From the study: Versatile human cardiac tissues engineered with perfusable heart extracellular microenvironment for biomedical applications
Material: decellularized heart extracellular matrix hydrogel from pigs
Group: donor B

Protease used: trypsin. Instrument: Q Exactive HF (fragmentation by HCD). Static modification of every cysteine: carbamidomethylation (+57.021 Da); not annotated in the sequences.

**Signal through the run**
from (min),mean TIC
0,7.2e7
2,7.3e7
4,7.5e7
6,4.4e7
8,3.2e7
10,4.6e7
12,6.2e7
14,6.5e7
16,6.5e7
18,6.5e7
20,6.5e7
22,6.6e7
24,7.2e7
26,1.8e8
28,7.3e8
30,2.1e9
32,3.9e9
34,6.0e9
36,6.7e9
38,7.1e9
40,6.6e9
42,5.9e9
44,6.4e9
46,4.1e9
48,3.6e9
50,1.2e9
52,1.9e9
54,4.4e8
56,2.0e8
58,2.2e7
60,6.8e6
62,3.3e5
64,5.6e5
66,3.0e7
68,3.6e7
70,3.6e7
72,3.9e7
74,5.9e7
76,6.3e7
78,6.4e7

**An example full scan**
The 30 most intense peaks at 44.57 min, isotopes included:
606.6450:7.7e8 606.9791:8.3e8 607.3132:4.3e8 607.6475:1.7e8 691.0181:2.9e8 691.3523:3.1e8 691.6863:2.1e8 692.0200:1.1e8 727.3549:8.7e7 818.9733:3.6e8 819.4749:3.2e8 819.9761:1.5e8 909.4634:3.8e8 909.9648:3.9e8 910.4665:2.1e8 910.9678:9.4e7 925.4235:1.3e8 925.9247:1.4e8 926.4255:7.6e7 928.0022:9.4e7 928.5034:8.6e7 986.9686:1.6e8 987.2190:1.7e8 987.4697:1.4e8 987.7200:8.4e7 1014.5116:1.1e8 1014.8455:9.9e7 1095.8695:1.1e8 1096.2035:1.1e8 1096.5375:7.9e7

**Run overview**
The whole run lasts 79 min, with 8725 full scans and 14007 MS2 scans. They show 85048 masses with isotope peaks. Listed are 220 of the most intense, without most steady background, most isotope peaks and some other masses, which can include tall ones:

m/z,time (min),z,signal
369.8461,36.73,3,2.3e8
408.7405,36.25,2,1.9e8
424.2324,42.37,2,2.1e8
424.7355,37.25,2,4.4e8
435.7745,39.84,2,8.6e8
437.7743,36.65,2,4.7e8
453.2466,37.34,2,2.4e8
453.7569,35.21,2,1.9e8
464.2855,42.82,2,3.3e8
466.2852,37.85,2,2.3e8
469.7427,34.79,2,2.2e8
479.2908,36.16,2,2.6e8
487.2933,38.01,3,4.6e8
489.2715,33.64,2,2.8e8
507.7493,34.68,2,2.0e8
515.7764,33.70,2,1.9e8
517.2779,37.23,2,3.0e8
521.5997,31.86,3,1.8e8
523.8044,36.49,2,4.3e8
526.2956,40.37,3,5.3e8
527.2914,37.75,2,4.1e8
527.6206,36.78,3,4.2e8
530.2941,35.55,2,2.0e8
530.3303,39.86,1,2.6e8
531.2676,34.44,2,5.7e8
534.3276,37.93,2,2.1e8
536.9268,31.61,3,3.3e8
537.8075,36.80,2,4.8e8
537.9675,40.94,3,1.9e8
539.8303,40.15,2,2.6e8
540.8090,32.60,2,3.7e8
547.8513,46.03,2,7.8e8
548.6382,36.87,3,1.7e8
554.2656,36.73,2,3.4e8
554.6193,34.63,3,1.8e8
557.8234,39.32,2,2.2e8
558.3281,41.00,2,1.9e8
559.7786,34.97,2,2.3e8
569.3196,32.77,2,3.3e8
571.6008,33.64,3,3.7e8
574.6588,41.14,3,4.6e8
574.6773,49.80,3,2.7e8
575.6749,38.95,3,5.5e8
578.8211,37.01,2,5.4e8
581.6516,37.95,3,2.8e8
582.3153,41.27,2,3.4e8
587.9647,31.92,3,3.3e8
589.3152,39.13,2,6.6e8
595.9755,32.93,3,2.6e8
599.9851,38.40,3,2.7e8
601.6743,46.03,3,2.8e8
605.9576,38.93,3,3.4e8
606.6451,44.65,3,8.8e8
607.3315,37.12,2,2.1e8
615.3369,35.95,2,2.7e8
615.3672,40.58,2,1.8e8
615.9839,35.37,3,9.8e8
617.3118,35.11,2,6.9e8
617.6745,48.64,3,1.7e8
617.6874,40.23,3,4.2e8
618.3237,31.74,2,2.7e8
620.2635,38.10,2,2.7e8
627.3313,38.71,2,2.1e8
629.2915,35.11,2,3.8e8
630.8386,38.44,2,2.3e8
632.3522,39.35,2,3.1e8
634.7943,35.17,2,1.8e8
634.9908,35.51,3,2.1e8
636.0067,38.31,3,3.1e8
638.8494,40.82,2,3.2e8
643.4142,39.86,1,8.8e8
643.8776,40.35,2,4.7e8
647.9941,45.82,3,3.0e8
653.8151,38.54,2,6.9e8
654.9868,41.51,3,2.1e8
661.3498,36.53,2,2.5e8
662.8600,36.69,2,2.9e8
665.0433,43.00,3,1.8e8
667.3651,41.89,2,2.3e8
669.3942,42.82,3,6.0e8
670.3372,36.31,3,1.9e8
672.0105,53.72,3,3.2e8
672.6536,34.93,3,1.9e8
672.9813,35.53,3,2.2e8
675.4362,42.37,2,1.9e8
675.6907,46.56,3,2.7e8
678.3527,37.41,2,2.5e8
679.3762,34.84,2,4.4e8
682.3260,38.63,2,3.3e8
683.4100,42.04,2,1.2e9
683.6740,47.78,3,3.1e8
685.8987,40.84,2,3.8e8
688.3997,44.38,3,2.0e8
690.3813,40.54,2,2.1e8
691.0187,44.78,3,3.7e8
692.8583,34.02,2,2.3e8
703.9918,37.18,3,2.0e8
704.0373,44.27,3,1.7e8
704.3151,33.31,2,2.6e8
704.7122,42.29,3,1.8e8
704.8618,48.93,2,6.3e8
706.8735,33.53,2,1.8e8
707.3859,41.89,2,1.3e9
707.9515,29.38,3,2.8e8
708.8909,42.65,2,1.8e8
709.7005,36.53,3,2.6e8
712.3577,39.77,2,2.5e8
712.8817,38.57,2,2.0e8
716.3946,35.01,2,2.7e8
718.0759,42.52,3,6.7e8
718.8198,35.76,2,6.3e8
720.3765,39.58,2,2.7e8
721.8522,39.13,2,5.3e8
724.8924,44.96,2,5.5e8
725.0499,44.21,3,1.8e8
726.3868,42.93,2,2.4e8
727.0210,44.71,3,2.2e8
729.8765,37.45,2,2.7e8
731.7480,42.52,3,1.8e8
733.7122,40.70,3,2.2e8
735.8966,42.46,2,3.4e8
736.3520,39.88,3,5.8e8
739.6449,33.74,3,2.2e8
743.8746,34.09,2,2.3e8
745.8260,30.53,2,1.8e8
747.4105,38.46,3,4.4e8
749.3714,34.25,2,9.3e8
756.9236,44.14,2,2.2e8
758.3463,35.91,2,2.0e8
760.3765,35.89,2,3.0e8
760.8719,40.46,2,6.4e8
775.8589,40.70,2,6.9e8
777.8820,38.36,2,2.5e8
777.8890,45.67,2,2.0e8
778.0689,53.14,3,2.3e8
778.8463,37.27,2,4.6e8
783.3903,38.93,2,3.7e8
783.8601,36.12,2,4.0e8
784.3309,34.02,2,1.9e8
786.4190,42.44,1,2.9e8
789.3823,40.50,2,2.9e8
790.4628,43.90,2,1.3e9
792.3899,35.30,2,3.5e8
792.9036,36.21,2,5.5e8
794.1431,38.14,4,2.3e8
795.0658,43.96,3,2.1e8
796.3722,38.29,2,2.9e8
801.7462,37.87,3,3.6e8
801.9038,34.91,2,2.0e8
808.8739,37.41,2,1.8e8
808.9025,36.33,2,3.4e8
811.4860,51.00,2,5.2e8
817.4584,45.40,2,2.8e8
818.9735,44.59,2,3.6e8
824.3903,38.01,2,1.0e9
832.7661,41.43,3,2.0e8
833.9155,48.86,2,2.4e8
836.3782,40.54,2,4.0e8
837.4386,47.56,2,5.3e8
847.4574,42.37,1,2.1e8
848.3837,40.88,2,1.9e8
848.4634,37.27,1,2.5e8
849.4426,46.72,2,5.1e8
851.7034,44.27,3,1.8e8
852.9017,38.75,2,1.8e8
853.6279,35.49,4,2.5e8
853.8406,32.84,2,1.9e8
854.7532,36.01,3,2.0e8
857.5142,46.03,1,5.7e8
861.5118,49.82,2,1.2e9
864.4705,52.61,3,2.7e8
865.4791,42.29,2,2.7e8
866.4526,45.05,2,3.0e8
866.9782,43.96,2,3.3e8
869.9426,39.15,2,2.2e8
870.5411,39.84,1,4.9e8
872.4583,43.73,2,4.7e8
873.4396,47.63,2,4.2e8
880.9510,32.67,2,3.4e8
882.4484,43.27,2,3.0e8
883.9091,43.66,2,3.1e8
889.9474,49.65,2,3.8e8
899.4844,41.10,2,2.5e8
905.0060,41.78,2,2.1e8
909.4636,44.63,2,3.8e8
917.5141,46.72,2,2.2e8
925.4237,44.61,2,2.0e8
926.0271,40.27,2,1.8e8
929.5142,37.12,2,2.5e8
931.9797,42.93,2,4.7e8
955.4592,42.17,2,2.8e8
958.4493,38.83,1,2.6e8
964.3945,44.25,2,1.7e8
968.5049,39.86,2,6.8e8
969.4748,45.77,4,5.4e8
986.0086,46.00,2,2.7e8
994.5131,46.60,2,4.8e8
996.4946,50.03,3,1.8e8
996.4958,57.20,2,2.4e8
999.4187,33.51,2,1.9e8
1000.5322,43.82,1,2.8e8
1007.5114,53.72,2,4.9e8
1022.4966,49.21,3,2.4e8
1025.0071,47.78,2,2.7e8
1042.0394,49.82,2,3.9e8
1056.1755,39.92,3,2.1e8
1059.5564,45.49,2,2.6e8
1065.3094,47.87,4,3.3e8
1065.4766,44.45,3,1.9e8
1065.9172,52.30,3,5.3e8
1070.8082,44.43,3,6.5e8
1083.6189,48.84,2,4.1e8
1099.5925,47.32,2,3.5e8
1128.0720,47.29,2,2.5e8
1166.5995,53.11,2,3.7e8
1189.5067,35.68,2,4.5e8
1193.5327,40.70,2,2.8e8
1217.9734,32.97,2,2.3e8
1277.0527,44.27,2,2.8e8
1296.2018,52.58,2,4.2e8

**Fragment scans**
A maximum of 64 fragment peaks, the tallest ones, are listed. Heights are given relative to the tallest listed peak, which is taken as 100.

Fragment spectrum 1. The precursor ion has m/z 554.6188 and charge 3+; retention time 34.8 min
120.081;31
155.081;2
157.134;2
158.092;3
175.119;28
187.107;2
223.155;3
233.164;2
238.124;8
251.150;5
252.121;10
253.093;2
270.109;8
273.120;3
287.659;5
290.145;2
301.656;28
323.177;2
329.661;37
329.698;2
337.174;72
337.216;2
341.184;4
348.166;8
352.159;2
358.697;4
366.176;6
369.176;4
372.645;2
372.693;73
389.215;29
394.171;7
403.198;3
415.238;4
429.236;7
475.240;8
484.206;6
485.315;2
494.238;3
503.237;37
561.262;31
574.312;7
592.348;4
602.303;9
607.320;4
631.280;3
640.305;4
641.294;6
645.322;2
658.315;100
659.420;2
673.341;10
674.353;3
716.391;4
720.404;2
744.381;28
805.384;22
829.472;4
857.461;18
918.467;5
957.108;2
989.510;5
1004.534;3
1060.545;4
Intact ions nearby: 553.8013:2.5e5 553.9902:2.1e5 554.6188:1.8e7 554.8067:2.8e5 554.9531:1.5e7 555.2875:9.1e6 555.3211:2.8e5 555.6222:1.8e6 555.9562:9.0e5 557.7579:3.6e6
Peptide call: HLDHVAALFPGDVDR
Confidence: confident, 99%
Source protein: Alpha-1,4 glucan phosphorylase (A0A4X1V5I1)
Ion assignments:
175.119: y1 +R
290.145: y2 +D
389.215: y3 +V
561.262: y5 +GD
658.315: y6 +P
329.661: y6++
805.384: y7 +F
403.198: y7++
918.467: y8 +L
989.510: y9 +A
1060.545: y10 +A
251.150: b2 +HL
366.176: b3 +D
503.237: b4 +H
252.121: b4++
602.303: b5 +V
301.656: b5++
673.341: b6 +A
337.174: b6++
744.381: b7 +A
372.693: b7++
857.461: b8 +L
429.236: b8++
1004.534: b9 +F
158.092: y1-NH3
273.120: y2-NH3
640.305: y6-H2O
641.294: y6-NH3
348.166: b3-H2O
223.155: a2
475.240: a4
574.312: a5
829.472: a8
155.081: int. PG
253.093: int. DH
270.109: int. PGD
352.159: int. DHV
369.176: int. PGDV
484.206: int. PGDVD
120.081: imm. F

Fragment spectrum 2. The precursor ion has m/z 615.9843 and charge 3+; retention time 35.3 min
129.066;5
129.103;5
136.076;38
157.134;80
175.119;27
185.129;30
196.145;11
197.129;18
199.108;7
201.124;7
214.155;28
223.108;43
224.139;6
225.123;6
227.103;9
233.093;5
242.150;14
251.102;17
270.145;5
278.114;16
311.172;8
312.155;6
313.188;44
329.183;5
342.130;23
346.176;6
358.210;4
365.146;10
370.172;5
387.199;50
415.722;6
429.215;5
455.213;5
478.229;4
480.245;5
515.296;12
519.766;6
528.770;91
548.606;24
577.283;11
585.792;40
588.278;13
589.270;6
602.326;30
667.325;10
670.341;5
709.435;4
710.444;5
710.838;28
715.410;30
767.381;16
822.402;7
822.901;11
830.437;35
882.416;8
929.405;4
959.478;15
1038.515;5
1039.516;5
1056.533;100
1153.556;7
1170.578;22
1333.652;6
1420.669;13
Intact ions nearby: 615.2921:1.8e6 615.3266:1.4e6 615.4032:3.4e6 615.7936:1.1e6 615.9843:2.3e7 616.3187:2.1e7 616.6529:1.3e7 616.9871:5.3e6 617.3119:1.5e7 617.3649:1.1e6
Peptide call: AIQISYNPEDLSKPDR
Confidence: confident, 99%
Source protein: Fibrinogen gamma chain (FGG, A0A8D1JIK3)
Ion assignments:
175.119: y1 +R
387.199: y3 +PD
515.296: y4 +K
602.326: y5 +S
715.410: y6 +L
358.210: y6++
830.437: y7 +D
415.722: y7++
959.478: y8 +E
480.245: y8++
1056.533: y9 +P
528.770: y9++
1170.578: y10 +N
585.792: y10++
667.325: y11++ +Y
1420.669: y12 +S
710.838: y12++
767.381: y13++ +I
185.129: b2 +AI
313.188: b3 +Q
370.172: y3-NH3
1038.515: y9-H2O
519.766: y9-H2O++
1153.556: y10-NH3
577.283: y10-NH3++
822.402: y14-H2O++
822.901: y14-NH3++
157.134: a2
199.108: int. PE-CO
201.124: int. IS
214.155: int. IQ-CO
223.108: int. SY-CO
227.103: int. PE
233.093: int. SY-H2O
242.150: int. IQ
251.102: int. SY
278.114: int. YN
311.172: int. QIS-H2O
329.183: int. QIS
342.130: int. PED
365.146: int. SYN
455.213: int. PEDL
478.229: int. ISYN
670.341: int. PEDLSK
136.076: imm. Y
1039.516: y9-H2O 13C

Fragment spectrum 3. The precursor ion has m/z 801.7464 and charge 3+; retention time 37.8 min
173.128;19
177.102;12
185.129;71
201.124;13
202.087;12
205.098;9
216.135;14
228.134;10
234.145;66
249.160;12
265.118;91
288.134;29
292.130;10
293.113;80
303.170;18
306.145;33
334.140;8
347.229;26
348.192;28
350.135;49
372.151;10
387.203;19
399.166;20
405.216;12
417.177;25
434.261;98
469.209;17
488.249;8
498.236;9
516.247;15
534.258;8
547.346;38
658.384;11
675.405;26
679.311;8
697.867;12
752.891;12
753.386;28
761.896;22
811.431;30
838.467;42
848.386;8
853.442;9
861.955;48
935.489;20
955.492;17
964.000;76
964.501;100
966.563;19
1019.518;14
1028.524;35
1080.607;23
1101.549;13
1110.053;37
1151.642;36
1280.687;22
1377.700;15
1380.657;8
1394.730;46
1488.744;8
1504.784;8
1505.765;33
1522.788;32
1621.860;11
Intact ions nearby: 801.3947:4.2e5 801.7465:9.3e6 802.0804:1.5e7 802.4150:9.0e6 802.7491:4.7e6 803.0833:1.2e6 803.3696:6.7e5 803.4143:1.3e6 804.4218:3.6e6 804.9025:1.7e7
Peptide call: AIYEGFTVQNEANKYQISLSK
Confidence: confident, 99%
Source protein: Fibrinogen beta chain (A0A480TMT6)
Ion assignments:
234.145: y2 +SK
347.229: y3 +L
434.261: y4 +S
547.346: y5 +I
675.405: y6 +Q
838.467: y7 +Y
966.563: y8 +K
1080.607: y9 +N
1151.642: y10 +A
1280.687: y11 +E
1394.730: y12 +N
697.867: y12++
1522.788: y13 +Q
761.896: y13++
1621.860: y14 +V
811.431: y14++
861.955: y15++ +T
935.489: y16++ +F
964.000: y17++ +G
1028.524: y18++ +E
1110.053: y19++ +Y
185.129: b2 +AI
348.192: b3 +Y
534.258: b5 +EG
216.135: y2-H2O
658.384: y6-NH3
1377.700: y12-NH3
1504.784: y13-H2O
1505.765: y13-NH3
752.891: y13-H2O++
753.386: y13-NH3++
853.442: y15-NH3++
955.492: y17-NH3++
1019.518: y18-H2O++
1101.549: y19-NH3++
516.247: b5-H2O
173.128: int. TV-CO
177.102: int. GF-CO
201.124: int. TV
205.098: int. GF
228.134: int. VQ
265.118: int. YE-CO
288.134: int. GFT-H2O
292.130: int. YQ
293.113: int. YE
306.145: int. GFT
334.140: int. EGF
350.135: int. YEG
372.151: int. QNE
405.216: int. YQI
964.501: y17++ 13C

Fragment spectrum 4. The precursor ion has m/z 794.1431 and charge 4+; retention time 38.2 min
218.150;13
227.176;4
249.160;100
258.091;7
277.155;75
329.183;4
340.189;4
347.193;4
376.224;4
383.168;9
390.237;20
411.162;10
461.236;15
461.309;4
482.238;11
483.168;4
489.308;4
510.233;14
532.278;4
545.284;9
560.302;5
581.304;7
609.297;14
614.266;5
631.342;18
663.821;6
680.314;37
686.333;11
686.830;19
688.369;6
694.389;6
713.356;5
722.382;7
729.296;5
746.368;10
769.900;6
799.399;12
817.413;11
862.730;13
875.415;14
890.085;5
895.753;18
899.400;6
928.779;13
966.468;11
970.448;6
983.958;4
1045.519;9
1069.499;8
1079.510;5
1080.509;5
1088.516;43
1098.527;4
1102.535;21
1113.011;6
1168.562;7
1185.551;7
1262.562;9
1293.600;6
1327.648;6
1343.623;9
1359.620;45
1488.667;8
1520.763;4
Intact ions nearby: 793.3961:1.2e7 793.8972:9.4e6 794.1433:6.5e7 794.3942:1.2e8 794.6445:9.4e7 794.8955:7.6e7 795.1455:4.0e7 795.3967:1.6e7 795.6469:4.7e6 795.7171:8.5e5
Peptide call: YLIVVTDGHPLEGYKEPCGGLEDAVNEAK
Confidence: confident, 99%
Source protein: Collagen alpha-1(VI) chain (A0A480QX91)
Ion assignments:
218.150: y2 +AK
347.193: y3 +E
461.236: y4 +N
560.302: y5 +V
631.342: y6 +A
746.368: y7 +D
875.415: y8 +E
1045.519: y10 +GL
1102.535: y11 +G
1262.562: y12 +C
1359.620: y13 +P
680.314: y13++
1488.667: y14 +E
1088.516: y20++
1185.551: y22++ +GH
1293.600: y24++ +TD
862.730: y24+++
895.753: y25+++ +V
928.779: y26+++ +V
966.468: y27+++ +I
277.155: b2 +YL
390.237: b3 +I
489.308: b4 +V
329.183: y3-H2O
1079.510: y20-H2O++
249.160: a2
461.309: a4
227.176: int. LI
258.091: int. PC
340.189: int. PLE
411.162: int. TDGH
688.369: int. PLEGYK

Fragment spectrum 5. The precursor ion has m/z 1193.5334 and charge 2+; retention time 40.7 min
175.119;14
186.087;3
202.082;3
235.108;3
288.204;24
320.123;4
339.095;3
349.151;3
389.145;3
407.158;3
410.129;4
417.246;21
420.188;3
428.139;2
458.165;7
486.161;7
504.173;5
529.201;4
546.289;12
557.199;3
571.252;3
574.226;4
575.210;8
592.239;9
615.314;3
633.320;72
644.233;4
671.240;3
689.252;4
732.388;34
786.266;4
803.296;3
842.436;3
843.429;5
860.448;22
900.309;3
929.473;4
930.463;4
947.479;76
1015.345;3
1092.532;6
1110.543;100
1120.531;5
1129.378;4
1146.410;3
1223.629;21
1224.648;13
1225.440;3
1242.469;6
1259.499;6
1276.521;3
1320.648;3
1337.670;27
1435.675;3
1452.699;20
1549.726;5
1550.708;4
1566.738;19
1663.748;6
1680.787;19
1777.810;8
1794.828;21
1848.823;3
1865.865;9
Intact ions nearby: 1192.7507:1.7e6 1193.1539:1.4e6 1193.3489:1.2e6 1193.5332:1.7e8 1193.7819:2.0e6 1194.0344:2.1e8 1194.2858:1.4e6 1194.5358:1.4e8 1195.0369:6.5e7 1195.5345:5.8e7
Peptide call: GDFSNANNNDNIYSQVSEELR
Confidence: confident, 99%
Source protein: Fibrinogen alpha chain (A0A8D1JIP8)
Ion assignments:
175.119: y1 +R
288.204: y2 +L
417.246: y3 +E
546.289: y4 +E
633.320: y5 +S
732.388: y6 +V
860.448: y7 +Q
947.479: y8 +S
1110.543: y9 +Y
1223.629: y10 +I
1337.670: y11 +N
1452.699: y12 +D
1566.738: y13 +N
1680.787: y14 +N
1794.828: y15 +N
1865.865: y16 +A
320.123: b3 +GDF
407.158: b4 +S
592.239: b6 +NA
1276.521: b12
615.314: y5-H2O
842.436: y7-H2O
843.429: y7-NH3
929.473: y8-H2O
930.463: y8-NH3
1092.532: y9-H2O
1320.648: y11-NH3
1435.675: y12-NH3
1549.726: y13-NH3
1663.748: y14-NH3
1777.810: y15-NH3
1848.823: y16-NH3
389.145: b4-H2O
504.173: b5-NH3
574.226: b6-H2O
575.210: b6-NH3
689.252: b7-NH3
803.296: b8-NH3
1146.410: b11-NH3
1259.499: b12-NH3
186.087: int. NA
202.082: int. SN
235.108: int. FS
349.151: int. FSN
420.188: int. FSNA
458.165: int. NNND

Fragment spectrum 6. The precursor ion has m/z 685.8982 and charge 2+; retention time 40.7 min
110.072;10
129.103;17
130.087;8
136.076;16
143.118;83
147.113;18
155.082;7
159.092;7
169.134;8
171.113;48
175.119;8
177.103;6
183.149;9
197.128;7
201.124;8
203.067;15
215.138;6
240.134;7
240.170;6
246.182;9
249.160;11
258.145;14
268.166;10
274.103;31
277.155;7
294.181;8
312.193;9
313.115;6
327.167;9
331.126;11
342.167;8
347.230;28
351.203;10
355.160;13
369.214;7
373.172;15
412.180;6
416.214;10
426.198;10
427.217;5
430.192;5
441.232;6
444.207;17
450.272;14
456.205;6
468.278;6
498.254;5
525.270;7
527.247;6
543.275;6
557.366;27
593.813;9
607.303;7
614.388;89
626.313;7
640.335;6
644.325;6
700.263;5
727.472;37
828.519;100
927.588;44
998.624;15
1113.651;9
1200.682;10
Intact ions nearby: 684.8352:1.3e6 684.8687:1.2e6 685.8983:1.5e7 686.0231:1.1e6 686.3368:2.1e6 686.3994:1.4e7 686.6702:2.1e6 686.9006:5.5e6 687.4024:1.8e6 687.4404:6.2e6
Peptide call: GLSDAVTIGPITVK
Confidence: confident, 99%
Source protein: Titin (A0A8D0P1X1)
Ion assignments:
147.113: y1 +K
246.182: y2 +V
347.230: y3 +T
557.366: y5 +PI
614.388: y6 +G
727.472: y7 +I
828.519: y8 +T
927.588: y9 +V
998.624: y10 +A
1113.651: y11 +D
1200.682: y12 +S
171.113: b2 +GL
258.145: b3 +S
373.172: b4 +D
444.207: b5 +A
543.275: b6 +V
644.325: b7 +T
129.103: y1-H2O
130.087: y1-NH3
240.134: b3-H2O
355.160: b4-H2O
426.198: b5-H2O
525.270: b6-H2O
626.313: b7-H2O
143.118: a2
416.214: a5
155.082: int. GP
197.128: int. TI-H2O
201.124: int. LS
203.067: int. SD
215.138: int. TI
268.166: int. IGP
274.103: int. SDA
294.181: int. PIT-H2O
312.193: int. PIT
369.214: int. TIGP

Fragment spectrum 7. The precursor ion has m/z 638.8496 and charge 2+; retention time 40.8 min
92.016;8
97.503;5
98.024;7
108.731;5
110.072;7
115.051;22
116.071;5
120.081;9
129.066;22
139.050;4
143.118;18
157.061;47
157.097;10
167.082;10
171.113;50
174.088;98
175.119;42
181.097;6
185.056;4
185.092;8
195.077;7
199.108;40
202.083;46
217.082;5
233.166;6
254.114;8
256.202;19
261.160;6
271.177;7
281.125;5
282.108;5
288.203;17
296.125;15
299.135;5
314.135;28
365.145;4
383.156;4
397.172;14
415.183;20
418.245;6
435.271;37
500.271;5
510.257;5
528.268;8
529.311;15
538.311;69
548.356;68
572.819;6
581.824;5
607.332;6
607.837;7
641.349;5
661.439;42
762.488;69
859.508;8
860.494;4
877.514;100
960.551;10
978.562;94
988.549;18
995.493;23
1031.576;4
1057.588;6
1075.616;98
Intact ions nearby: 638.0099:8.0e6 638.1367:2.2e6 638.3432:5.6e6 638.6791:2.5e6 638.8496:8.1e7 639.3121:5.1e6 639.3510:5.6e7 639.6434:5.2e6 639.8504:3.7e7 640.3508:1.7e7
Peptide call: NSPTDTILFIR
Confidence: confident, 99%
Source protein: Myosin-binding protein C, cardiac-type (A0A8D0VYE9)
Ion assignments:
175.119: y1 +R
288.203: y2 +I
435.271: y3 +F
548.356: y4 +L
661.439: y5 +I
762.488: y6 +T
877.514: y7 +D
978.562: y8 +T
1075.616: y9 +P
538.311: y9++
581.824: y10++ +S
202.083: b2 +NS
299.135: b3 +P
271.177: y2-NH3
418.245: y3-NH3
859.508: y7-H2O
860.494: y7-NH3
960.551: y8-H2O
529.311: y9-H2O++
572.819: y10-H2O++
185.056: b2-NH3
281.125: b3-H2O
282.108: b3-NH3
383.156: b4-NH3
174.088: a2
157.097: int. SP-CO
167.082: int. SP-H2O
171.113: int. PT-CO
181.097: int. PT-H2O
185.092: int. SP
199.108: int. PT
217.082: int. TD
233.166: int. LF-CO
261.160: int. LF
296.125: int. PTD-H2O
314.135: int. PTD
415.183: int. PTDT
528.268: int. PTDTI
641.349: int. PTDTIL
120.081: imm. F

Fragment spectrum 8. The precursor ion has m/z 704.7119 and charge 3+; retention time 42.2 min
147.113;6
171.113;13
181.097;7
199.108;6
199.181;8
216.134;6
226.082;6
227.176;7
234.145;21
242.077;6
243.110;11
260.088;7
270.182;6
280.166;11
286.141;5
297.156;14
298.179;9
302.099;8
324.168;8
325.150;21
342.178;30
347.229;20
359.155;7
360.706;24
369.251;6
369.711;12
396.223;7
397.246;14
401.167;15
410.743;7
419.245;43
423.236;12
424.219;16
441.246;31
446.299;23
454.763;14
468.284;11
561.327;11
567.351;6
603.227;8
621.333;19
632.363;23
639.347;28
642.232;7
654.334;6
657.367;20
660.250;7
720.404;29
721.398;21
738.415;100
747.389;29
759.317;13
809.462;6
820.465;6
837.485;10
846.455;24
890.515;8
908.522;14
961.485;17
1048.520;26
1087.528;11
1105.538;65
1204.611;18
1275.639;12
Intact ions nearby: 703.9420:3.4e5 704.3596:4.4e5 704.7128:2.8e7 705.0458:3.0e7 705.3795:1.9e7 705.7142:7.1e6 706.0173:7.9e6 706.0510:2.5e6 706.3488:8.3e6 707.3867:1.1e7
Peptide call: QNVVPTVVAVGSDVDADVLSK
Confidence: confident, 99%
Source protein: Collagen alpha-2(VI) chain (A0A480W6C8)
Ion assignments:
147.113: y1 +K
234.145: y2 +S
347.229: y3 +L
446.299: y4 +V
561.327: y5 +D
632.363: y6 +A
747.389: y7 +D
846.455: y8 +V
961.485: y9 +D
1048.520: y10 +S
1105.538: y11 +G
1204.611: y12 +V
1275.639: y13 +A
243.110: b2 +QN
342.178: b3 +V
441.246: b4 +V
639.347: b6 +PT
738.415: b7 +V
837.485: b8 +V
908.522: b9 +A
216.134: y2-H2O
1087.528: y11-H2O
226.082: b2-NH3
324.168: b3-H2O
325.150: b3-NH3
423.236: b4-H2O
424.219: b4-NH3
621.333: b6-H2O
720.404: b7-H2O
820.465: b8-NH3
890.515: b9-H2O
171.113: int. VA
181.097: int. PT-H2O
199.108: int. PT
242.077: int. GSD-H2O
260.088: int. GSD
270.182: int. VVA
280.166: int. VPT-H2O
286.141: int. VDA
298.179: int. VPT
302.099: int. DAD
359.155: int. VGSD
369.251: int. VVAV
397.246: int. VVPT
401.167: int. DVDA
468.284: int. PTVVA
567.351: int. PTVVAV

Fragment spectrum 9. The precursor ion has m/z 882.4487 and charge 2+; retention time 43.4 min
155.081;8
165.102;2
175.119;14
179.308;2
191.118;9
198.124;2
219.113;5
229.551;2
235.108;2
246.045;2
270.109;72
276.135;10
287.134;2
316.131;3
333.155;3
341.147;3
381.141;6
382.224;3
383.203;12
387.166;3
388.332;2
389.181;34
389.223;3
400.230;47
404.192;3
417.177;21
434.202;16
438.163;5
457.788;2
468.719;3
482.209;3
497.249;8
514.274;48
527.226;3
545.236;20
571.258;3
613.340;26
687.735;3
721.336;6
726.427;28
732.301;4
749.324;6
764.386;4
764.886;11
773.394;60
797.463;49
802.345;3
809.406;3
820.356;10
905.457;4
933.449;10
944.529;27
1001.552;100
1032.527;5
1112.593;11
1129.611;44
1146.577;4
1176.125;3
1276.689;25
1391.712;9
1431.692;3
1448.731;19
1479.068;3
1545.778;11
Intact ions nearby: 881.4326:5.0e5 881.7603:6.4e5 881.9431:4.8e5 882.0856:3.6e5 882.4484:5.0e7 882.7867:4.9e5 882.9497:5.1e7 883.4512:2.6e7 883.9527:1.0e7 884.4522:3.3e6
Peptide call: FAPGDFQGFALVNPQR
Confidence: confident, 99%
Source protein: Basement membrane-specific heparan sulfate proteoglycan core protein (A0A481BCW8)
Ion assignments:
175.119: y1 +R
400.230: y3 +PQ
514.274: y4 +N
613.340: y5 +V
726.427: y6 +L
797.463: y7 +A
944.529: y8 +F
1001.552: y9 +G
1129.611: y10 +Q
1276.689: y11 +F
1391.712: y12 +D
1448.731: y13 +G
1545.778: y14 +P
773.394: y14++
219.113: b2 +FA
820.356: b8
383.203: y3-NH3
497.249: y4-NH3
1112.593: y10-NH3
1431.692: y13-NH3
764.386: y14-H2O++
764.886: y14-NH3++
802.345: b8-H2O
191.118: a2
155.081: int. PG
270.109: int. PGD
276.135: int. FQ
333.155: int. FQG
341.147: int. APGD
404.192: int. QGFA
417.177: int. PGDF
545.236: int. PGDFQ

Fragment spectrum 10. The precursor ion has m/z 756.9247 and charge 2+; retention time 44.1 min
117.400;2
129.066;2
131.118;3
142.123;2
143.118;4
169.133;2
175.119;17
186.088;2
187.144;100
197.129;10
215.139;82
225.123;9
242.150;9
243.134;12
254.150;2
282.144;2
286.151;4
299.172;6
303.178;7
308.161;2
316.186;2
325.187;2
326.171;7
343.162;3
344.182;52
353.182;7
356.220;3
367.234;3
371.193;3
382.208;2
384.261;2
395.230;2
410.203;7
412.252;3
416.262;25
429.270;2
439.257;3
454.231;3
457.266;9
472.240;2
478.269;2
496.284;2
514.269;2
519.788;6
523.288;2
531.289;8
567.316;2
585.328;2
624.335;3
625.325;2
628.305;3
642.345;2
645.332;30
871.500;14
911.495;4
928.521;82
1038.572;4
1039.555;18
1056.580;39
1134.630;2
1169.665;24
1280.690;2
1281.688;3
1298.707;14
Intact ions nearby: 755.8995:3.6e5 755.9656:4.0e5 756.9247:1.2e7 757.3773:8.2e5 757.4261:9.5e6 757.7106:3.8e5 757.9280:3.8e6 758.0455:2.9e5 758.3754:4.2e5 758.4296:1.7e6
Peptide call: TLELQGLINDLQR
Confidence: confident, 99%
Source protein: Desmoplakin (DSP, A0A8D1A3U5)
Ion assignments:
175.119: y1 +R
303.178: y2 +Q
416.262: y3 +L
531.289: y4 +D
645.332: y5 +N
871.500: y7 +LI
928.521: y8 +G
1056.580: y9 +Q
1169.665: y10 +L
1298.707: y11 +E
215.139: b2 +TL
344.182: b3 +E
457.266: b4 +L
585.328: b5 +Q
642.345: b6 +G
286.151: y2-NH3
628.305: y5-NH3
911.495: y8-NH3
1038.572: y9-H2O
1039.555: y9-NH3
519.788: y9-H2O++
1280.690: y11-H2O
1281.688: y11-NH3
197.129: b2-H2O
326.171: b3-H2O
439.257: b4-H2O
567.316: b5-H2O
624.335: b6-H2O
625.325: b6-NH3
187.144: a2
316.186: a3
429.270: a4
186.088: int. QG
225.123: int. LE-H2O
242.150: int. LQ
243.134: int. LE
299.172: int. LQG
343.162: int. IND
353.182: int. ELQ-H2O
356.220: int. LEL
371.193: int. ELQ

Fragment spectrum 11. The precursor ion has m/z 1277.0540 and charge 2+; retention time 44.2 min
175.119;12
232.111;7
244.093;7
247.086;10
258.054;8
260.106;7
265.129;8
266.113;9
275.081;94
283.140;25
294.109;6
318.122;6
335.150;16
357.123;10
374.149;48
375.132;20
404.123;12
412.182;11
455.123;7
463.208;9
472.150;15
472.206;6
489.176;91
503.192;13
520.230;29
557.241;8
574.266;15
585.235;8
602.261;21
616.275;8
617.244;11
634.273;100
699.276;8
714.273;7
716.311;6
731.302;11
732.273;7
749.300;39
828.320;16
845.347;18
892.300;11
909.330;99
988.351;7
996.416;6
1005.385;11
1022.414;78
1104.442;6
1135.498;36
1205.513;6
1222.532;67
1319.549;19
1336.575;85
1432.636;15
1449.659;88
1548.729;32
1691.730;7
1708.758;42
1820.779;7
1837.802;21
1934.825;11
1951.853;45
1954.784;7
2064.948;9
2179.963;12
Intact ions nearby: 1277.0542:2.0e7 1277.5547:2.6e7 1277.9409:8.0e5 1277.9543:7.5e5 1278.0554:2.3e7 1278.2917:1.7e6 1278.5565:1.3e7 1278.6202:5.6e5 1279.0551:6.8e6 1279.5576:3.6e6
Peptide call: NCVDINECVLNSLLCDNGQCR
Confidence: confident, 99%
Source protein: Fibrillin-1 (FBN1, Q9TV36)
Ion assignments:
175.119: y1 +R
335.150: y2 +C
463.208: y3 +Q
520.230: y4 +G
634.273: y5 +N
749.300: y6 +D
909.330: y7 +C
1022.414: y8 +L
1135.498: y9 +L
1222.532: y10 +S
1336.575: y11 +N
1449.659: y12 +L
1548.729: y13 +V
1708.758: y14 +C
1837.802: y15 +E
1951.853: y16 +N
2179.963: y18 +DI
275.081: b2 +NC
374.149: b3 +V
489.176: b4 +D
602.261: b5 +I
845.347: b7 +NE
1005.385: b8 +C
1104.442: b9 +V
318.122: y2-NH3
617.244: y5-NH3
732.273: y6-NH3
892.300: y7-NH3
1205.513: y10-NH3
1319.549: y11-NH3
1432.636: y12-NH3
1691.730: y14-NH3
1820.779: y15-NH3
1934.825: y16-NH3
258.054: b2-NH3
357.123: b3-NH3
472.150: b4-NH3
585.235: b5-NH3
699.276: b6-NH3
828.320: b7-NH3
988.351: b8-NH3
247.086: a2
574.266: a5
232.111: int. CV-CO
244.093: int. NE
260.106: int. CV
375.132: int. CVD
404.123: int. NEC
472.206: int. DINE
503.192: int. NECV

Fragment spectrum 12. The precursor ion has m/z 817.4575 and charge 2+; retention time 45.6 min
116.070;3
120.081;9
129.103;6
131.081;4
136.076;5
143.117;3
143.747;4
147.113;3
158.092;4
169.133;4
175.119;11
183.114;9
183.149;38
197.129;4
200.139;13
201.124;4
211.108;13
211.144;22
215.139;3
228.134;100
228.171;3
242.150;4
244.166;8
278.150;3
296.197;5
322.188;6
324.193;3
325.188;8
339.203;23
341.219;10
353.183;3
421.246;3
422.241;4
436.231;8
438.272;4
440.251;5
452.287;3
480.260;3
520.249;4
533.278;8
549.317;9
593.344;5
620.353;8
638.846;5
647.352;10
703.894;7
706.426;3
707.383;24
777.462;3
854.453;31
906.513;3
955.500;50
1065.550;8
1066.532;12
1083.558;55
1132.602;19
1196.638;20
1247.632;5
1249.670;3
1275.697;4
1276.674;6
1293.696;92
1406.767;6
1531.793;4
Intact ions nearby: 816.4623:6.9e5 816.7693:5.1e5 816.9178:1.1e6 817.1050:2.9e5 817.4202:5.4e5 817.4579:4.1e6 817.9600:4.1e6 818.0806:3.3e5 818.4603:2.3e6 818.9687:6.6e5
Peptide call: INLPIQTFSALNFR
Confidence: confident, 99%
Source protein: Desmin (DES, P02540)
Ion assignments:
175.119: y1 +R
322.188: y2 +F
436.231: y3 +N
549.317: y4 +L
620.353: y5 +A
707.383: y6 +S
854.453: y7 +F
955.500: y8 +T
1083.558: y9 +Q
1196.638: y10 +I
1293.696: y11 +P
647.352: y11++
703.894: y12++ +L
228.134: b2 +IN
341.219: b3 +L
438.272: b4 +P
158.092: y1-NH3
1065.550: y9-H2O
1066.532: y9-NH3
533.278: y9-H2O++
1275.697: y11-H2O
1276.674: y11-NH3
211.108: b2-NH3
324.193: b3-NH3
421.246: b4-NH3
200.139: a2
183.149: int. LP-CO
211.144: int. LP
242.150: int. IQ
325.188: int. NLP
339.203: int. PIQ
440.251: int. PIQT
452.287: int. LPIQ
120.081: imm. F

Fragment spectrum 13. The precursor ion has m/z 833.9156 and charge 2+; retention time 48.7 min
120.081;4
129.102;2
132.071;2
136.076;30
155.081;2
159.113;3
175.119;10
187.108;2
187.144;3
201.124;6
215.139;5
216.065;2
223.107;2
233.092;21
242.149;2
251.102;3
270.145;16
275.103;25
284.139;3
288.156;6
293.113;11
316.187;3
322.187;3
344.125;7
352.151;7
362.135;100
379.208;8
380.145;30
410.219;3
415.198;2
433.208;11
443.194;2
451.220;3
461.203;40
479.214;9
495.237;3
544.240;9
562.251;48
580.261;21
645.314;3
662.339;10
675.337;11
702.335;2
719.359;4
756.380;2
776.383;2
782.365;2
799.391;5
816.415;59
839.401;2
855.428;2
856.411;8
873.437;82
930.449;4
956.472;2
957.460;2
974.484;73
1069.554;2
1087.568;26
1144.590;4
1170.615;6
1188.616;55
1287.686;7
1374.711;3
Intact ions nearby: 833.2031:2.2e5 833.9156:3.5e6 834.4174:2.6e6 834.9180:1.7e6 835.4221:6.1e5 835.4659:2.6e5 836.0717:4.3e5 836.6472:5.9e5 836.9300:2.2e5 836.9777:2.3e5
Peptide call: (ac)-SYSVTLTGPGPWGFR
Confidence: confident, 99%
Source protein: LIM domain binding 3 (A0A4X1VGV3)
Ion assignments:
175.119: y1 +R
322.187: y2 +F
379.208: y3 +G
662.339: y5 +PW
719.359: y6 +G
816.415: y7 +P
873.437: y8 +G
974.484: y9 +T
1087.568: y10 +L
1188.616: y11 +T
1287.686: y12 +V
1374.711: y13 +S
293.113: b2 +(ac)-SY
380.145: b3 +S
479.214: b4 +V
580.261: b5 +T
645.314: y5-NH3
702.335: y6-NH3
799.391: y7-NH3
856.411: y8-NH3
956.472: y9-H2O
957.460: y9-NH3
1069.554: y10-H2O
1170.615: y11-H2O
275.103: b2-H2O
362.135: b3-H2O
461.203: b4-H2O
562.251: b5-H2O
675.337: b6-H2O
776.383: b7-H2O
930.449: b9-H2O
352.151: a3
451.220: a4
155.081: int. GP
159.113: int. SV-CO
187.108: int. SV
187.144: int. TL-CO
201.124: int. VT
215.139: int. TL
223.107: int. YS-CO
233.092: int. YS-H2O
251.102: int. YS
270.145: int. SVT-H2O
284.139: int. PW
288.156: int. SVT
316.187: int. TLT
495.237: int. PGPWG
120.081: imm. F
136.076: imm. Y

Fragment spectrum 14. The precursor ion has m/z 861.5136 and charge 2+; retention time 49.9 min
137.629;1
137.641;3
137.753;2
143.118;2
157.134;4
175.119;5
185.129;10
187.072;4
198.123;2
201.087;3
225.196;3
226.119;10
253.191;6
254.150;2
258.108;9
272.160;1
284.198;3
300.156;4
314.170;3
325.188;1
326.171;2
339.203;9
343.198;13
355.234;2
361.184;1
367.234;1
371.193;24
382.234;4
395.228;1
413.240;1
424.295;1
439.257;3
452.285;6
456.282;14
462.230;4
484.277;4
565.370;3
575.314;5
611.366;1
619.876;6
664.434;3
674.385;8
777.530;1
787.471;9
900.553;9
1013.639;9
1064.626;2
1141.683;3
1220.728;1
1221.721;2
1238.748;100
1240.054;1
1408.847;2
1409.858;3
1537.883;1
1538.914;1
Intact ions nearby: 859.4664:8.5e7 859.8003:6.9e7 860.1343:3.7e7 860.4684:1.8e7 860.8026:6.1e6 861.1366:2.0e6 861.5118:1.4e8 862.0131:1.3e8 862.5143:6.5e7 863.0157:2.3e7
Peptide call: IAEGIPQLLIVLTADR
Confidence: confident, 99%
Source protein: Collagen alpha-3(VI) chain (COL6A3, A0A8D0XST9)
Ion assignments:
175.119: y1 +R
361.184: y3 +AD
462.230: y4 +T
575.314: y5 +L
674.385: y6 +V
787.471: y7 +I
900.553: y8 +L
1013.639: y9 +L
1141.683: y10 +Q
1238.748: y11 +P
619.876: y11++
1408.847: y13 +GI
1537.883: y14 +E
185.129: b2 +IA
314.170: b3 +E
371.193: b4 +G
484.277: b5 +I
1220.728: y11-H2O
1221.721: y11-NH3
611.366: y11-NH3++
157.134: a2
343.198: a4
456.282: a5
187.072: int. EG
198.123: int. PQ-CO
201.087: int. AE
226.119: int. PQ
258.108: int. AEG
300.156: int. EGI
339.203: int. IPQ
355.234: int. QLL
452.285: int. IPQL
565.370: int. PQLLI
1409.858: y13 13C

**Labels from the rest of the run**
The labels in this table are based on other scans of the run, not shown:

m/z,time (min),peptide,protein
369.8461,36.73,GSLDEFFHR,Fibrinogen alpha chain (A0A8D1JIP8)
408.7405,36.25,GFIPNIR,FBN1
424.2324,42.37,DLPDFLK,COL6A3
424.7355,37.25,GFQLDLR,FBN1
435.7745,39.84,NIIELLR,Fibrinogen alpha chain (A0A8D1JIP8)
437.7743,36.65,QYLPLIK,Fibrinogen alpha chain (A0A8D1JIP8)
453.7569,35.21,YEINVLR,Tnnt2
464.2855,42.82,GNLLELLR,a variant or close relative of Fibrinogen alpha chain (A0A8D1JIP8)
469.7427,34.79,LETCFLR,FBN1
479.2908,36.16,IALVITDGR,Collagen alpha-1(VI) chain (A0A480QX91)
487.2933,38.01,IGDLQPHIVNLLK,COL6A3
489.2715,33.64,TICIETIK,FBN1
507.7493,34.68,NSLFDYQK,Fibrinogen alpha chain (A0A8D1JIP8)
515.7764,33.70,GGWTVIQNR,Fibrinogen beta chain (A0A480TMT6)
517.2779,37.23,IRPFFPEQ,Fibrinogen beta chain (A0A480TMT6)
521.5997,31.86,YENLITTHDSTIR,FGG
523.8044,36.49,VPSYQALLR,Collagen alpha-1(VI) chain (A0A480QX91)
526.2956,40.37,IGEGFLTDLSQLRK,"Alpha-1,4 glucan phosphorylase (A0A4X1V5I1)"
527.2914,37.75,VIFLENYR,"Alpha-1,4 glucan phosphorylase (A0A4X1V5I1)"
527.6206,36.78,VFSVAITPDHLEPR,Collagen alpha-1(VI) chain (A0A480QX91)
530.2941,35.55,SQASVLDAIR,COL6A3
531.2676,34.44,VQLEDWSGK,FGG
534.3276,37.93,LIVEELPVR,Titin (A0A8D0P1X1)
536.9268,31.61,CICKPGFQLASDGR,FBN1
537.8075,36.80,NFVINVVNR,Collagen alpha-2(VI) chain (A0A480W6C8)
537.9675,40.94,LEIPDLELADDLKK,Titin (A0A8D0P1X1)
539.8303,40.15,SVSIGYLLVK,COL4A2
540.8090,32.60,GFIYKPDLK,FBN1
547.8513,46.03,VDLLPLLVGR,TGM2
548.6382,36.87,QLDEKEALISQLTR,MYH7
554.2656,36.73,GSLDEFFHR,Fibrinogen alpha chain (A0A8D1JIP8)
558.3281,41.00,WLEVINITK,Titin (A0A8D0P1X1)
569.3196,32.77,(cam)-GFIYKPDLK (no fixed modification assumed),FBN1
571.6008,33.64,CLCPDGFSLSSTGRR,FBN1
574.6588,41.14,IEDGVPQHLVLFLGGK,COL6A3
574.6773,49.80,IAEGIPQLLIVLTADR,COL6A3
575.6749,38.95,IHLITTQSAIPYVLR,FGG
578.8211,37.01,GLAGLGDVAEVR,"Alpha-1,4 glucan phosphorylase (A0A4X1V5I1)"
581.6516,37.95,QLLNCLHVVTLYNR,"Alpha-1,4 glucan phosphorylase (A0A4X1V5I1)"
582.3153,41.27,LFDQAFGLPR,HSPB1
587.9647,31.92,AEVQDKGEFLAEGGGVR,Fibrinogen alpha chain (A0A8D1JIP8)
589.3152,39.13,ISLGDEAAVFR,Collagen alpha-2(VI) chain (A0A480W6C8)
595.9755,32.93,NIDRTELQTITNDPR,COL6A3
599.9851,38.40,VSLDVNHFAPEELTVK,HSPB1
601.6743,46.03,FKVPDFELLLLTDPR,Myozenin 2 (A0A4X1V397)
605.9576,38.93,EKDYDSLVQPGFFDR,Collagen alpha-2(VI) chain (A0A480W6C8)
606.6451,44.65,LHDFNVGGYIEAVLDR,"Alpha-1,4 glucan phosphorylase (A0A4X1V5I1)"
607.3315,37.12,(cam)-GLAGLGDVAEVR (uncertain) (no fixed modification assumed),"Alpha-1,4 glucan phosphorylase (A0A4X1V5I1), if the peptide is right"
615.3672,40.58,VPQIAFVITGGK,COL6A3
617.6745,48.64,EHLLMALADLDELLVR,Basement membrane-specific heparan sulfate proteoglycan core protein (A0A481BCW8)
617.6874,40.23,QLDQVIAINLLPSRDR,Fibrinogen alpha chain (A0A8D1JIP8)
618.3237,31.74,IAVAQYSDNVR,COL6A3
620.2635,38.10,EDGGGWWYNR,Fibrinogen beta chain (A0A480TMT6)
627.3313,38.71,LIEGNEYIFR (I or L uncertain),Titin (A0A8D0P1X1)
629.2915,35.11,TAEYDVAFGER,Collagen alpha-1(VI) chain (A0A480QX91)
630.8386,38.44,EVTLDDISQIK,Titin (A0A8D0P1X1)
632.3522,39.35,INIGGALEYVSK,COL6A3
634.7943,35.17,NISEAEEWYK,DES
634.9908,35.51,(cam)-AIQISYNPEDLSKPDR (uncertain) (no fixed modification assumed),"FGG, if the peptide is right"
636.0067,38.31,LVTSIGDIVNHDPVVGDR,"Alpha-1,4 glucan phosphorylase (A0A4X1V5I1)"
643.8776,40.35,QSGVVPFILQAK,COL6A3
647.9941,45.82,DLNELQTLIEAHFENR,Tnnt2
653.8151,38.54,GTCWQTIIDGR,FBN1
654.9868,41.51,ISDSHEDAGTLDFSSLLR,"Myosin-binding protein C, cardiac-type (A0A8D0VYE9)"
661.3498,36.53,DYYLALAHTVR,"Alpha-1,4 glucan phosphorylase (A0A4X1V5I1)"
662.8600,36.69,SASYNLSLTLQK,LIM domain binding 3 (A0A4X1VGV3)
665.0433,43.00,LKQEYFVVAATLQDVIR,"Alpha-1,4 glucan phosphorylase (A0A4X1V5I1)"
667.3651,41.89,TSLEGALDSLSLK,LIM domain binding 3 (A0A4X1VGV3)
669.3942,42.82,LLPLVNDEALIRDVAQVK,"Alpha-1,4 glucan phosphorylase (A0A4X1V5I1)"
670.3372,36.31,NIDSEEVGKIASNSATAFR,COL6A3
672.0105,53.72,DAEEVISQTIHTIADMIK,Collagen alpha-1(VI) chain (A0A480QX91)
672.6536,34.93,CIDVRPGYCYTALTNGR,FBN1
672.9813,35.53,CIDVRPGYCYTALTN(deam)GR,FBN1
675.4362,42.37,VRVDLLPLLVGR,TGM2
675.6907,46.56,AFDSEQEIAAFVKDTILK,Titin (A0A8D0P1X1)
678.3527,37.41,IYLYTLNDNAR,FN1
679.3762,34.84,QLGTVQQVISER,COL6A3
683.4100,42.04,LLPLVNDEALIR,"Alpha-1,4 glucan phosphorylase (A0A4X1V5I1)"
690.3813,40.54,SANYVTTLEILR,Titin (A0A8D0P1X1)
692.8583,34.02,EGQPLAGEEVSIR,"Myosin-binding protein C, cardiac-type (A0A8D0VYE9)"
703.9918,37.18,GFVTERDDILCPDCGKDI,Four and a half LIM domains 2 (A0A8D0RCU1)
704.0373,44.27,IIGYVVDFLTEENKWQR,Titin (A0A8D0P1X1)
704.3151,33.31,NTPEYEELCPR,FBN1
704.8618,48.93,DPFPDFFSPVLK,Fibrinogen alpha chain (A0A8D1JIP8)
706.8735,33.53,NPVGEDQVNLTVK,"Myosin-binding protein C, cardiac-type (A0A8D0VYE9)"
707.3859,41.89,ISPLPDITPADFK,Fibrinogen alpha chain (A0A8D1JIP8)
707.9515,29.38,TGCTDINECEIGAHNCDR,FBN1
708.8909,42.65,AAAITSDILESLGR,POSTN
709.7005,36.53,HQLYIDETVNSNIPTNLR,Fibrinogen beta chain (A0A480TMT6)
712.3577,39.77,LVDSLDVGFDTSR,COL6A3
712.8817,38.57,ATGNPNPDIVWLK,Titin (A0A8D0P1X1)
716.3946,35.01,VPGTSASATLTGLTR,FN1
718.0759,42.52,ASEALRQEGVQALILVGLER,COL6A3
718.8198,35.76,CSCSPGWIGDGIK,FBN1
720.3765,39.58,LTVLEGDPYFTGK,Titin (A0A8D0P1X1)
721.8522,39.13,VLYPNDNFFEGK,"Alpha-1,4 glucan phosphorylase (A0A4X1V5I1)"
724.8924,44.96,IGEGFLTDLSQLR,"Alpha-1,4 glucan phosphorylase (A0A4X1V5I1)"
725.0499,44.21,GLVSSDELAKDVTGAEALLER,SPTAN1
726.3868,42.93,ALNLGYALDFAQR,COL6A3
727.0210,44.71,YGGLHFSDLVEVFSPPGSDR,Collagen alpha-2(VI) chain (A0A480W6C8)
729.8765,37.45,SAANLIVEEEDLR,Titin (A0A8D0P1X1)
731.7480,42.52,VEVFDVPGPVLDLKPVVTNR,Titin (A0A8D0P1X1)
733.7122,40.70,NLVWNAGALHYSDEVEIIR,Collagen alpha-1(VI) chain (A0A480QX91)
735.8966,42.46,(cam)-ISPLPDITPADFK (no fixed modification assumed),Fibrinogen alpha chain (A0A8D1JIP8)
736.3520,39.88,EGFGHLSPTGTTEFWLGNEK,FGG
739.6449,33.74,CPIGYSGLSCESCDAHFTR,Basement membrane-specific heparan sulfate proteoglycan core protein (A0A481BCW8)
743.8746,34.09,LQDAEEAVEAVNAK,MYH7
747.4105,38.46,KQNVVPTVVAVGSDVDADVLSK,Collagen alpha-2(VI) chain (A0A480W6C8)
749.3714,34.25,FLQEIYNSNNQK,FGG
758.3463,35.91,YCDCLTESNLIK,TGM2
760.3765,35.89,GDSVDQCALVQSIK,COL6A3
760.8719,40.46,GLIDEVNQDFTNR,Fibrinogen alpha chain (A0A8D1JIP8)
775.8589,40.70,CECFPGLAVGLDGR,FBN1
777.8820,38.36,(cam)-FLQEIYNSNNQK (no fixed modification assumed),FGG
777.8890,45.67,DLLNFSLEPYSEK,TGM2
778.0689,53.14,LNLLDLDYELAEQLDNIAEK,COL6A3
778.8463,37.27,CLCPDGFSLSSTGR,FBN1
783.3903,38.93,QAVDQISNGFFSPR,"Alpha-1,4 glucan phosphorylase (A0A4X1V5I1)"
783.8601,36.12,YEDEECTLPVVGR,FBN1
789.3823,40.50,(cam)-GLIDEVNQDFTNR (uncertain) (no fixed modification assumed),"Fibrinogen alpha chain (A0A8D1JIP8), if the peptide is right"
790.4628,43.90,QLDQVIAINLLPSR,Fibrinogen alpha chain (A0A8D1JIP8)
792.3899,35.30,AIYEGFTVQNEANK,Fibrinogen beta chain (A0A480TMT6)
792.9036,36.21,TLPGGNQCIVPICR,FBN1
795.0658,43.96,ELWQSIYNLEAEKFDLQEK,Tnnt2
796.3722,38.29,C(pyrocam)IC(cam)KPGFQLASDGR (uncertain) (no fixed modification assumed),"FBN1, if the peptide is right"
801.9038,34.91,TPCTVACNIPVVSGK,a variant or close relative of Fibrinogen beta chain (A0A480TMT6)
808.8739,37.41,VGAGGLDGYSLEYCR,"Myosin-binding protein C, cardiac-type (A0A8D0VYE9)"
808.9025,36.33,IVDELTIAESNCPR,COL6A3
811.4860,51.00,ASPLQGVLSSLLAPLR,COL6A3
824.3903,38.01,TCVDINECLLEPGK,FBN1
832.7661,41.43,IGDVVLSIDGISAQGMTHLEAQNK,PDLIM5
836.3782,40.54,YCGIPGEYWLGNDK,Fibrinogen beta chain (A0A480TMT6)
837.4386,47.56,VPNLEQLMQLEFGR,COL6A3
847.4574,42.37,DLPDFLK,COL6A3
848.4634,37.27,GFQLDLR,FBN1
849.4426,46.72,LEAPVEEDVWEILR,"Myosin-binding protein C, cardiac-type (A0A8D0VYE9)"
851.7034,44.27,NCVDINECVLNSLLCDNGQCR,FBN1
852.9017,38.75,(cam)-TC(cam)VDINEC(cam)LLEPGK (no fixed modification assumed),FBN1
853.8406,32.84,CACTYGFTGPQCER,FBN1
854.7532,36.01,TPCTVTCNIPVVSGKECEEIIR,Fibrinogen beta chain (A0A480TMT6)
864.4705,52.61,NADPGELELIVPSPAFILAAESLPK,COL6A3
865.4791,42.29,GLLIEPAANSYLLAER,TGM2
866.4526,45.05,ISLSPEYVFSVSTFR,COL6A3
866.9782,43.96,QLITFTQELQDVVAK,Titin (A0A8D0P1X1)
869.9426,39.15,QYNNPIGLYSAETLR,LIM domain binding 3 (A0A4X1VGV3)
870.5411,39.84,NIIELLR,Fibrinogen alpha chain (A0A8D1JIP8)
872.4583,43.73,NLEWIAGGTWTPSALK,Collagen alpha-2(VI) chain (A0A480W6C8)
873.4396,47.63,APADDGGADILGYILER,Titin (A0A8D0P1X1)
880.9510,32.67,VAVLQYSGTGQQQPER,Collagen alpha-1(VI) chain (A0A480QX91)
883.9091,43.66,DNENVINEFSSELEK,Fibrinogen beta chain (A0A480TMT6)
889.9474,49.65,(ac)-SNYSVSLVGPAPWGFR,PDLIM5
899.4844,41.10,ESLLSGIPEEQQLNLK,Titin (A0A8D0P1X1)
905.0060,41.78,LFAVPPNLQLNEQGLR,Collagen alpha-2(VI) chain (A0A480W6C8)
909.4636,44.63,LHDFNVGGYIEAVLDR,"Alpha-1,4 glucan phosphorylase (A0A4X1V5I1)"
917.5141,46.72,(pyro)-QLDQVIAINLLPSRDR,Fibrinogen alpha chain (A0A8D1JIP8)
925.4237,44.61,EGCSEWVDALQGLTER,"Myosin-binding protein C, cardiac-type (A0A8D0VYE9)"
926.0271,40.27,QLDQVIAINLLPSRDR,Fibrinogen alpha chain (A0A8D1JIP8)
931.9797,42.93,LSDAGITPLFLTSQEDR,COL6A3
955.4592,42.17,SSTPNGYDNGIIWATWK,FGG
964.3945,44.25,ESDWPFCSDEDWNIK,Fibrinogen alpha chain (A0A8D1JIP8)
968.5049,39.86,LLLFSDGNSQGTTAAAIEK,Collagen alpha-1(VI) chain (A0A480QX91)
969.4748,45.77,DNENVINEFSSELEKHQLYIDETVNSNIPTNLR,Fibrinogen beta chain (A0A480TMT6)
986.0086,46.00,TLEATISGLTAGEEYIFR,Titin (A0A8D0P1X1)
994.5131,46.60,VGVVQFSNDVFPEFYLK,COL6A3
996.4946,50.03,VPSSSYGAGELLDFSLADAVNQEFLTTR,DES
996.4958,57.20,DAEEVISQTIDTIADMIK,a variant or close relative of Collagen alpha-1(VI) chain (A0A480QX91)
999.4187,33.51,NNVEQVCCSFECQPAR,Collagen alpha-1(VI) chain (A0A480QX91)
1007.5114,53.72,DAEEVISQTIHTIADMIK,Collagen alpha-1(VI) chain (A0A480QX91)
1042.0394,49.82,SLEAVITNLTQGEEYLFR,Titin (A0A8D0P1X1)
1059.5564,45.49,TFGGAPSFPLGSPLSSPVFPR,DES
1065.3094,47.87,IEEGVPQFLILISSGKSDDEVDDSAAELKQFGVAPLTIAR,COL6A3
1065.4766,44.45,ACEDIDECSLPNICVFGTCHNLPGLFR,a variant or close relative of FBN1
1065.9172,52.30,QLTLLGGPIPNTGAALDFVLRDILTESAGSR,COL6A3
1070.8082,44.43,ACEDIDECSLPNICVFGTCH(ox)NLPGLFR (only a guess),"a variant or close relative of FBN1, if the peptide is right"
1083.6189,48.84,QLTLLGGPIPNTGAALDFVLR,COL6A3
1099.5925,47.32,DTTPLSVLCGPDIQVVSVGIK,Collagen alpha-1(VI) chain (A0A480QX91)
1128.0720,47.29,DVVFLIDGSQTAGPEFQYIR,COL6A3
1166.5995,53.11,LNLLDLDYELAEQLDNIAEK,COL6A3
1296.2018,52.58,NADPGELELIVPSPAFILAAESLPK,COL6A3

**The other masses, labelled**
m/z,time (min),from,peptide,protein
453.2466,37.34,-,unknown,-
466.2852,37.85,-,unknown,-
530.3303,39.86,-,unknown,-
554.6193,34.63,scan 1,HLDHVAALFPGDVDR,"Alpha-1,4 glucan phosphorylase (A0A4X1V5I1)"
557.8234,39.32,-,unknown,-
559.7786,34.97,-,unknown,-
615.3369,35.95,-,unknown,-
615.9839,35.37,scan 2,AIQISYNPEDLSKPDR,FGG
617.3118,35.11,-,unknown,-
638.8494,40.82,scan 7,NSPTDTILFIR,"Myosin-binding protein C, cardiac-type (A0A8D0VYE9)"
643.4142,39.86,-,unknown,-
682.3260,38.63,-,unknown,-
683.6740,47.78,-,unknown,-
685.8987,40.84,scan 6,GLSDAVTIGPITVK,Titin (A0A8D0P1X1)
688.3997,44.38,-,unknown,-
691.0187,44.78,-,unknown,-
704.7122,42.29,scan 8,QNVVPTVVAVGSDVDADVLSK,Collagen alpha-2(VI) chain (A0A480W6C8)
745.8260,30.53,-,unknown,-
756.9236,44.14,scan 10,TLELQGLINDLQR,DSP
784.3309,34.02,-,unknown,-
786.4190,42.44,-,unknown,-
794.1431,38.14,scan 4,YLIVVTDGHPLEGYKEPCGGLEDAVNEAK,Collagen alpha-1(VI) chain (A0A480QX91)
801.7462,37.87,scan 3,AIYEGFTVQNEANKYQISLSK,Fibrinogen beta chain (A0A480TMT6)
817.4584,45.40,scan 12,INLPIQTFSALNFR,DES
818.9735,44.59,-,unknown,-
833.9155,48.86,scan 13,(ac)-SYSVTLTGPGPWGFR,LIM domain binding 3 (A0A4X1VGV3)
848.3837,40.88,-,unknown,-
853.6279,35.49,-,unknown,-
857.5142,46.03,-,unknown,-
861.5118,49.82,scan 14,IAEGIPQLLIVLTADR,COL6A3
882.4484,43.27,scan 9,FAPGDFQGFALVNPQR,Basement membrane-specific heparan sulfate proteoglycan core protein (A0A481BCW8)
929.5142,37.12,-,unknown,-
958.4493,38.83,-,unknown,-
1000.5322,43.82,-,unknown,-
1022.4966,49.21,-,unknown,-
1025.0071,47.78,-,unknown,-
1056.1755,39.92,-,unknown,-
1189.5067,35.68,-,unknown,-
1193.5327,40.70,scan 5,GDFSNANNNDNIYSQVSEELR,Fibrinogen alpha chain (A0A8D1JIP8)
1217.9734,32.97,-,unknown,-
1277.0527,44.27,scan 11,NCVDINECVLNSLLCDNGQCR,FBN1

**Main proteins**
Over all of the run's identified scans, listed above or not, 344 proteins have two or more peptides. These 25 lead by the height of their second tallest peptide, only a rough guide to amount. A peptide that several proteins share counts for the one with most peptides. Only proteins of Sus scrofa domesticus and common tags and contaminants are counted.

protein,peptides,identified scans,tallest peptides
Fibrinogen alpha chain (A0A8D1JIP8),52,208,1.3e9 1.3e9 8.6e8
"Fibrinogen gamma chain (FGG, A0A8D1JIK3)",25,103,9.8e8 9.3e8 5.8e8
"Alpha-1,4 glucan phosphorylase (A0A4X1V5I1)",73,277,1.2e9 8.8e8 6.0e8
"Collagen alpha-3(VI) chain (COL6A3, A0A8D0XST9)",154,627,1.2e9 8.6e8 6.7e8
"Fibrillin-1 (FBN1, Q9TV36)",101,352,1.0e9 6.9e8 6.9e8
Collagen alpha-2(VI) chain (A0A480W6C8),27,103,7.0e8 6.6e8 4.8e8
Collagen alpha-1(VI) chain (A0A480QX91),42,278,6.8e8 4.9e8 4.3e8
Fibrinogen beta chain (A0A480TMT6),45,147,5.4e8 4.0e8 3.6e8
Titin (A0A8D0P1X1),921,1476,4.2e8 3.9e8 3.8e8
"Myosin-binding protein C, cardiac-type (A0A8D0VYE9)",57,109,5.1e8 3.2e8 2.3e8
"Protein-glutamine gamma-glutamyltransferase 2 (TGM2, A0A0B8RZZ6)",37,74,7.8e8 2.7e8 2.0e8
"Heat shock protein beta-1 (HSPB1, Q5S1U1)",10,29,3.4e8 2.7e8 9.9e7
"Desmin (DES, P02540)",29,70,2.8e8 2.6e8 1.8e8
"Fibronectin (FN1, A0A8D1VDG8)",56,136,2.7e8 2.5e8 1.7e8
LIM domain binding 3 (A0A4X1VGV3),24,89,2.9e8 2.4e8 2.3e8
Basement membrane-specific heparan sulfate proteoglycan core protein (A0A481BCW8),121,304,3.0e8 2.2e8 1.7e8
"Troponin T, cardiac muscle (Tnnt2, H8WGD3)",12,30,3.0e8 2.1e8 1.9e8
"PDZ and LIM domain 5 (PDLIM5, A0A8D1KNL1)",20,43,3.8e8 2.0e8 5.6e7
"Myosin-7 (MYH7, P79293)",70,136,2.3e8 1.7e8 1.7e8
Four and a half LIM domains 2 (A0A8D0RCU1),22,43,2.0e8 1.7e8 6.8e7
"F-actin cross-linking protein (ACTN2, F1RHL9)",43,71,2.7e8 1.4e8 1.1e8
Myozenin 2 (A0A4X1V397),12,34,2.8e8 1.4e8 1.0e8
"Troponin I, cardiac muscle (TNNI3, A0A8D1N9E9)",7,19,1.7e8 1.3e8 3.1e7
"Collagen type IV alpha 2 chain (COL4A2, A0A8D1VPA3)",20,39,2.6e8 1.2e8 7.5e7
"Collagen type VI alpha 6 chain (COL6A6, A0A8D1BDC1)",41,76,1.1e8 1.1e8 6.4e7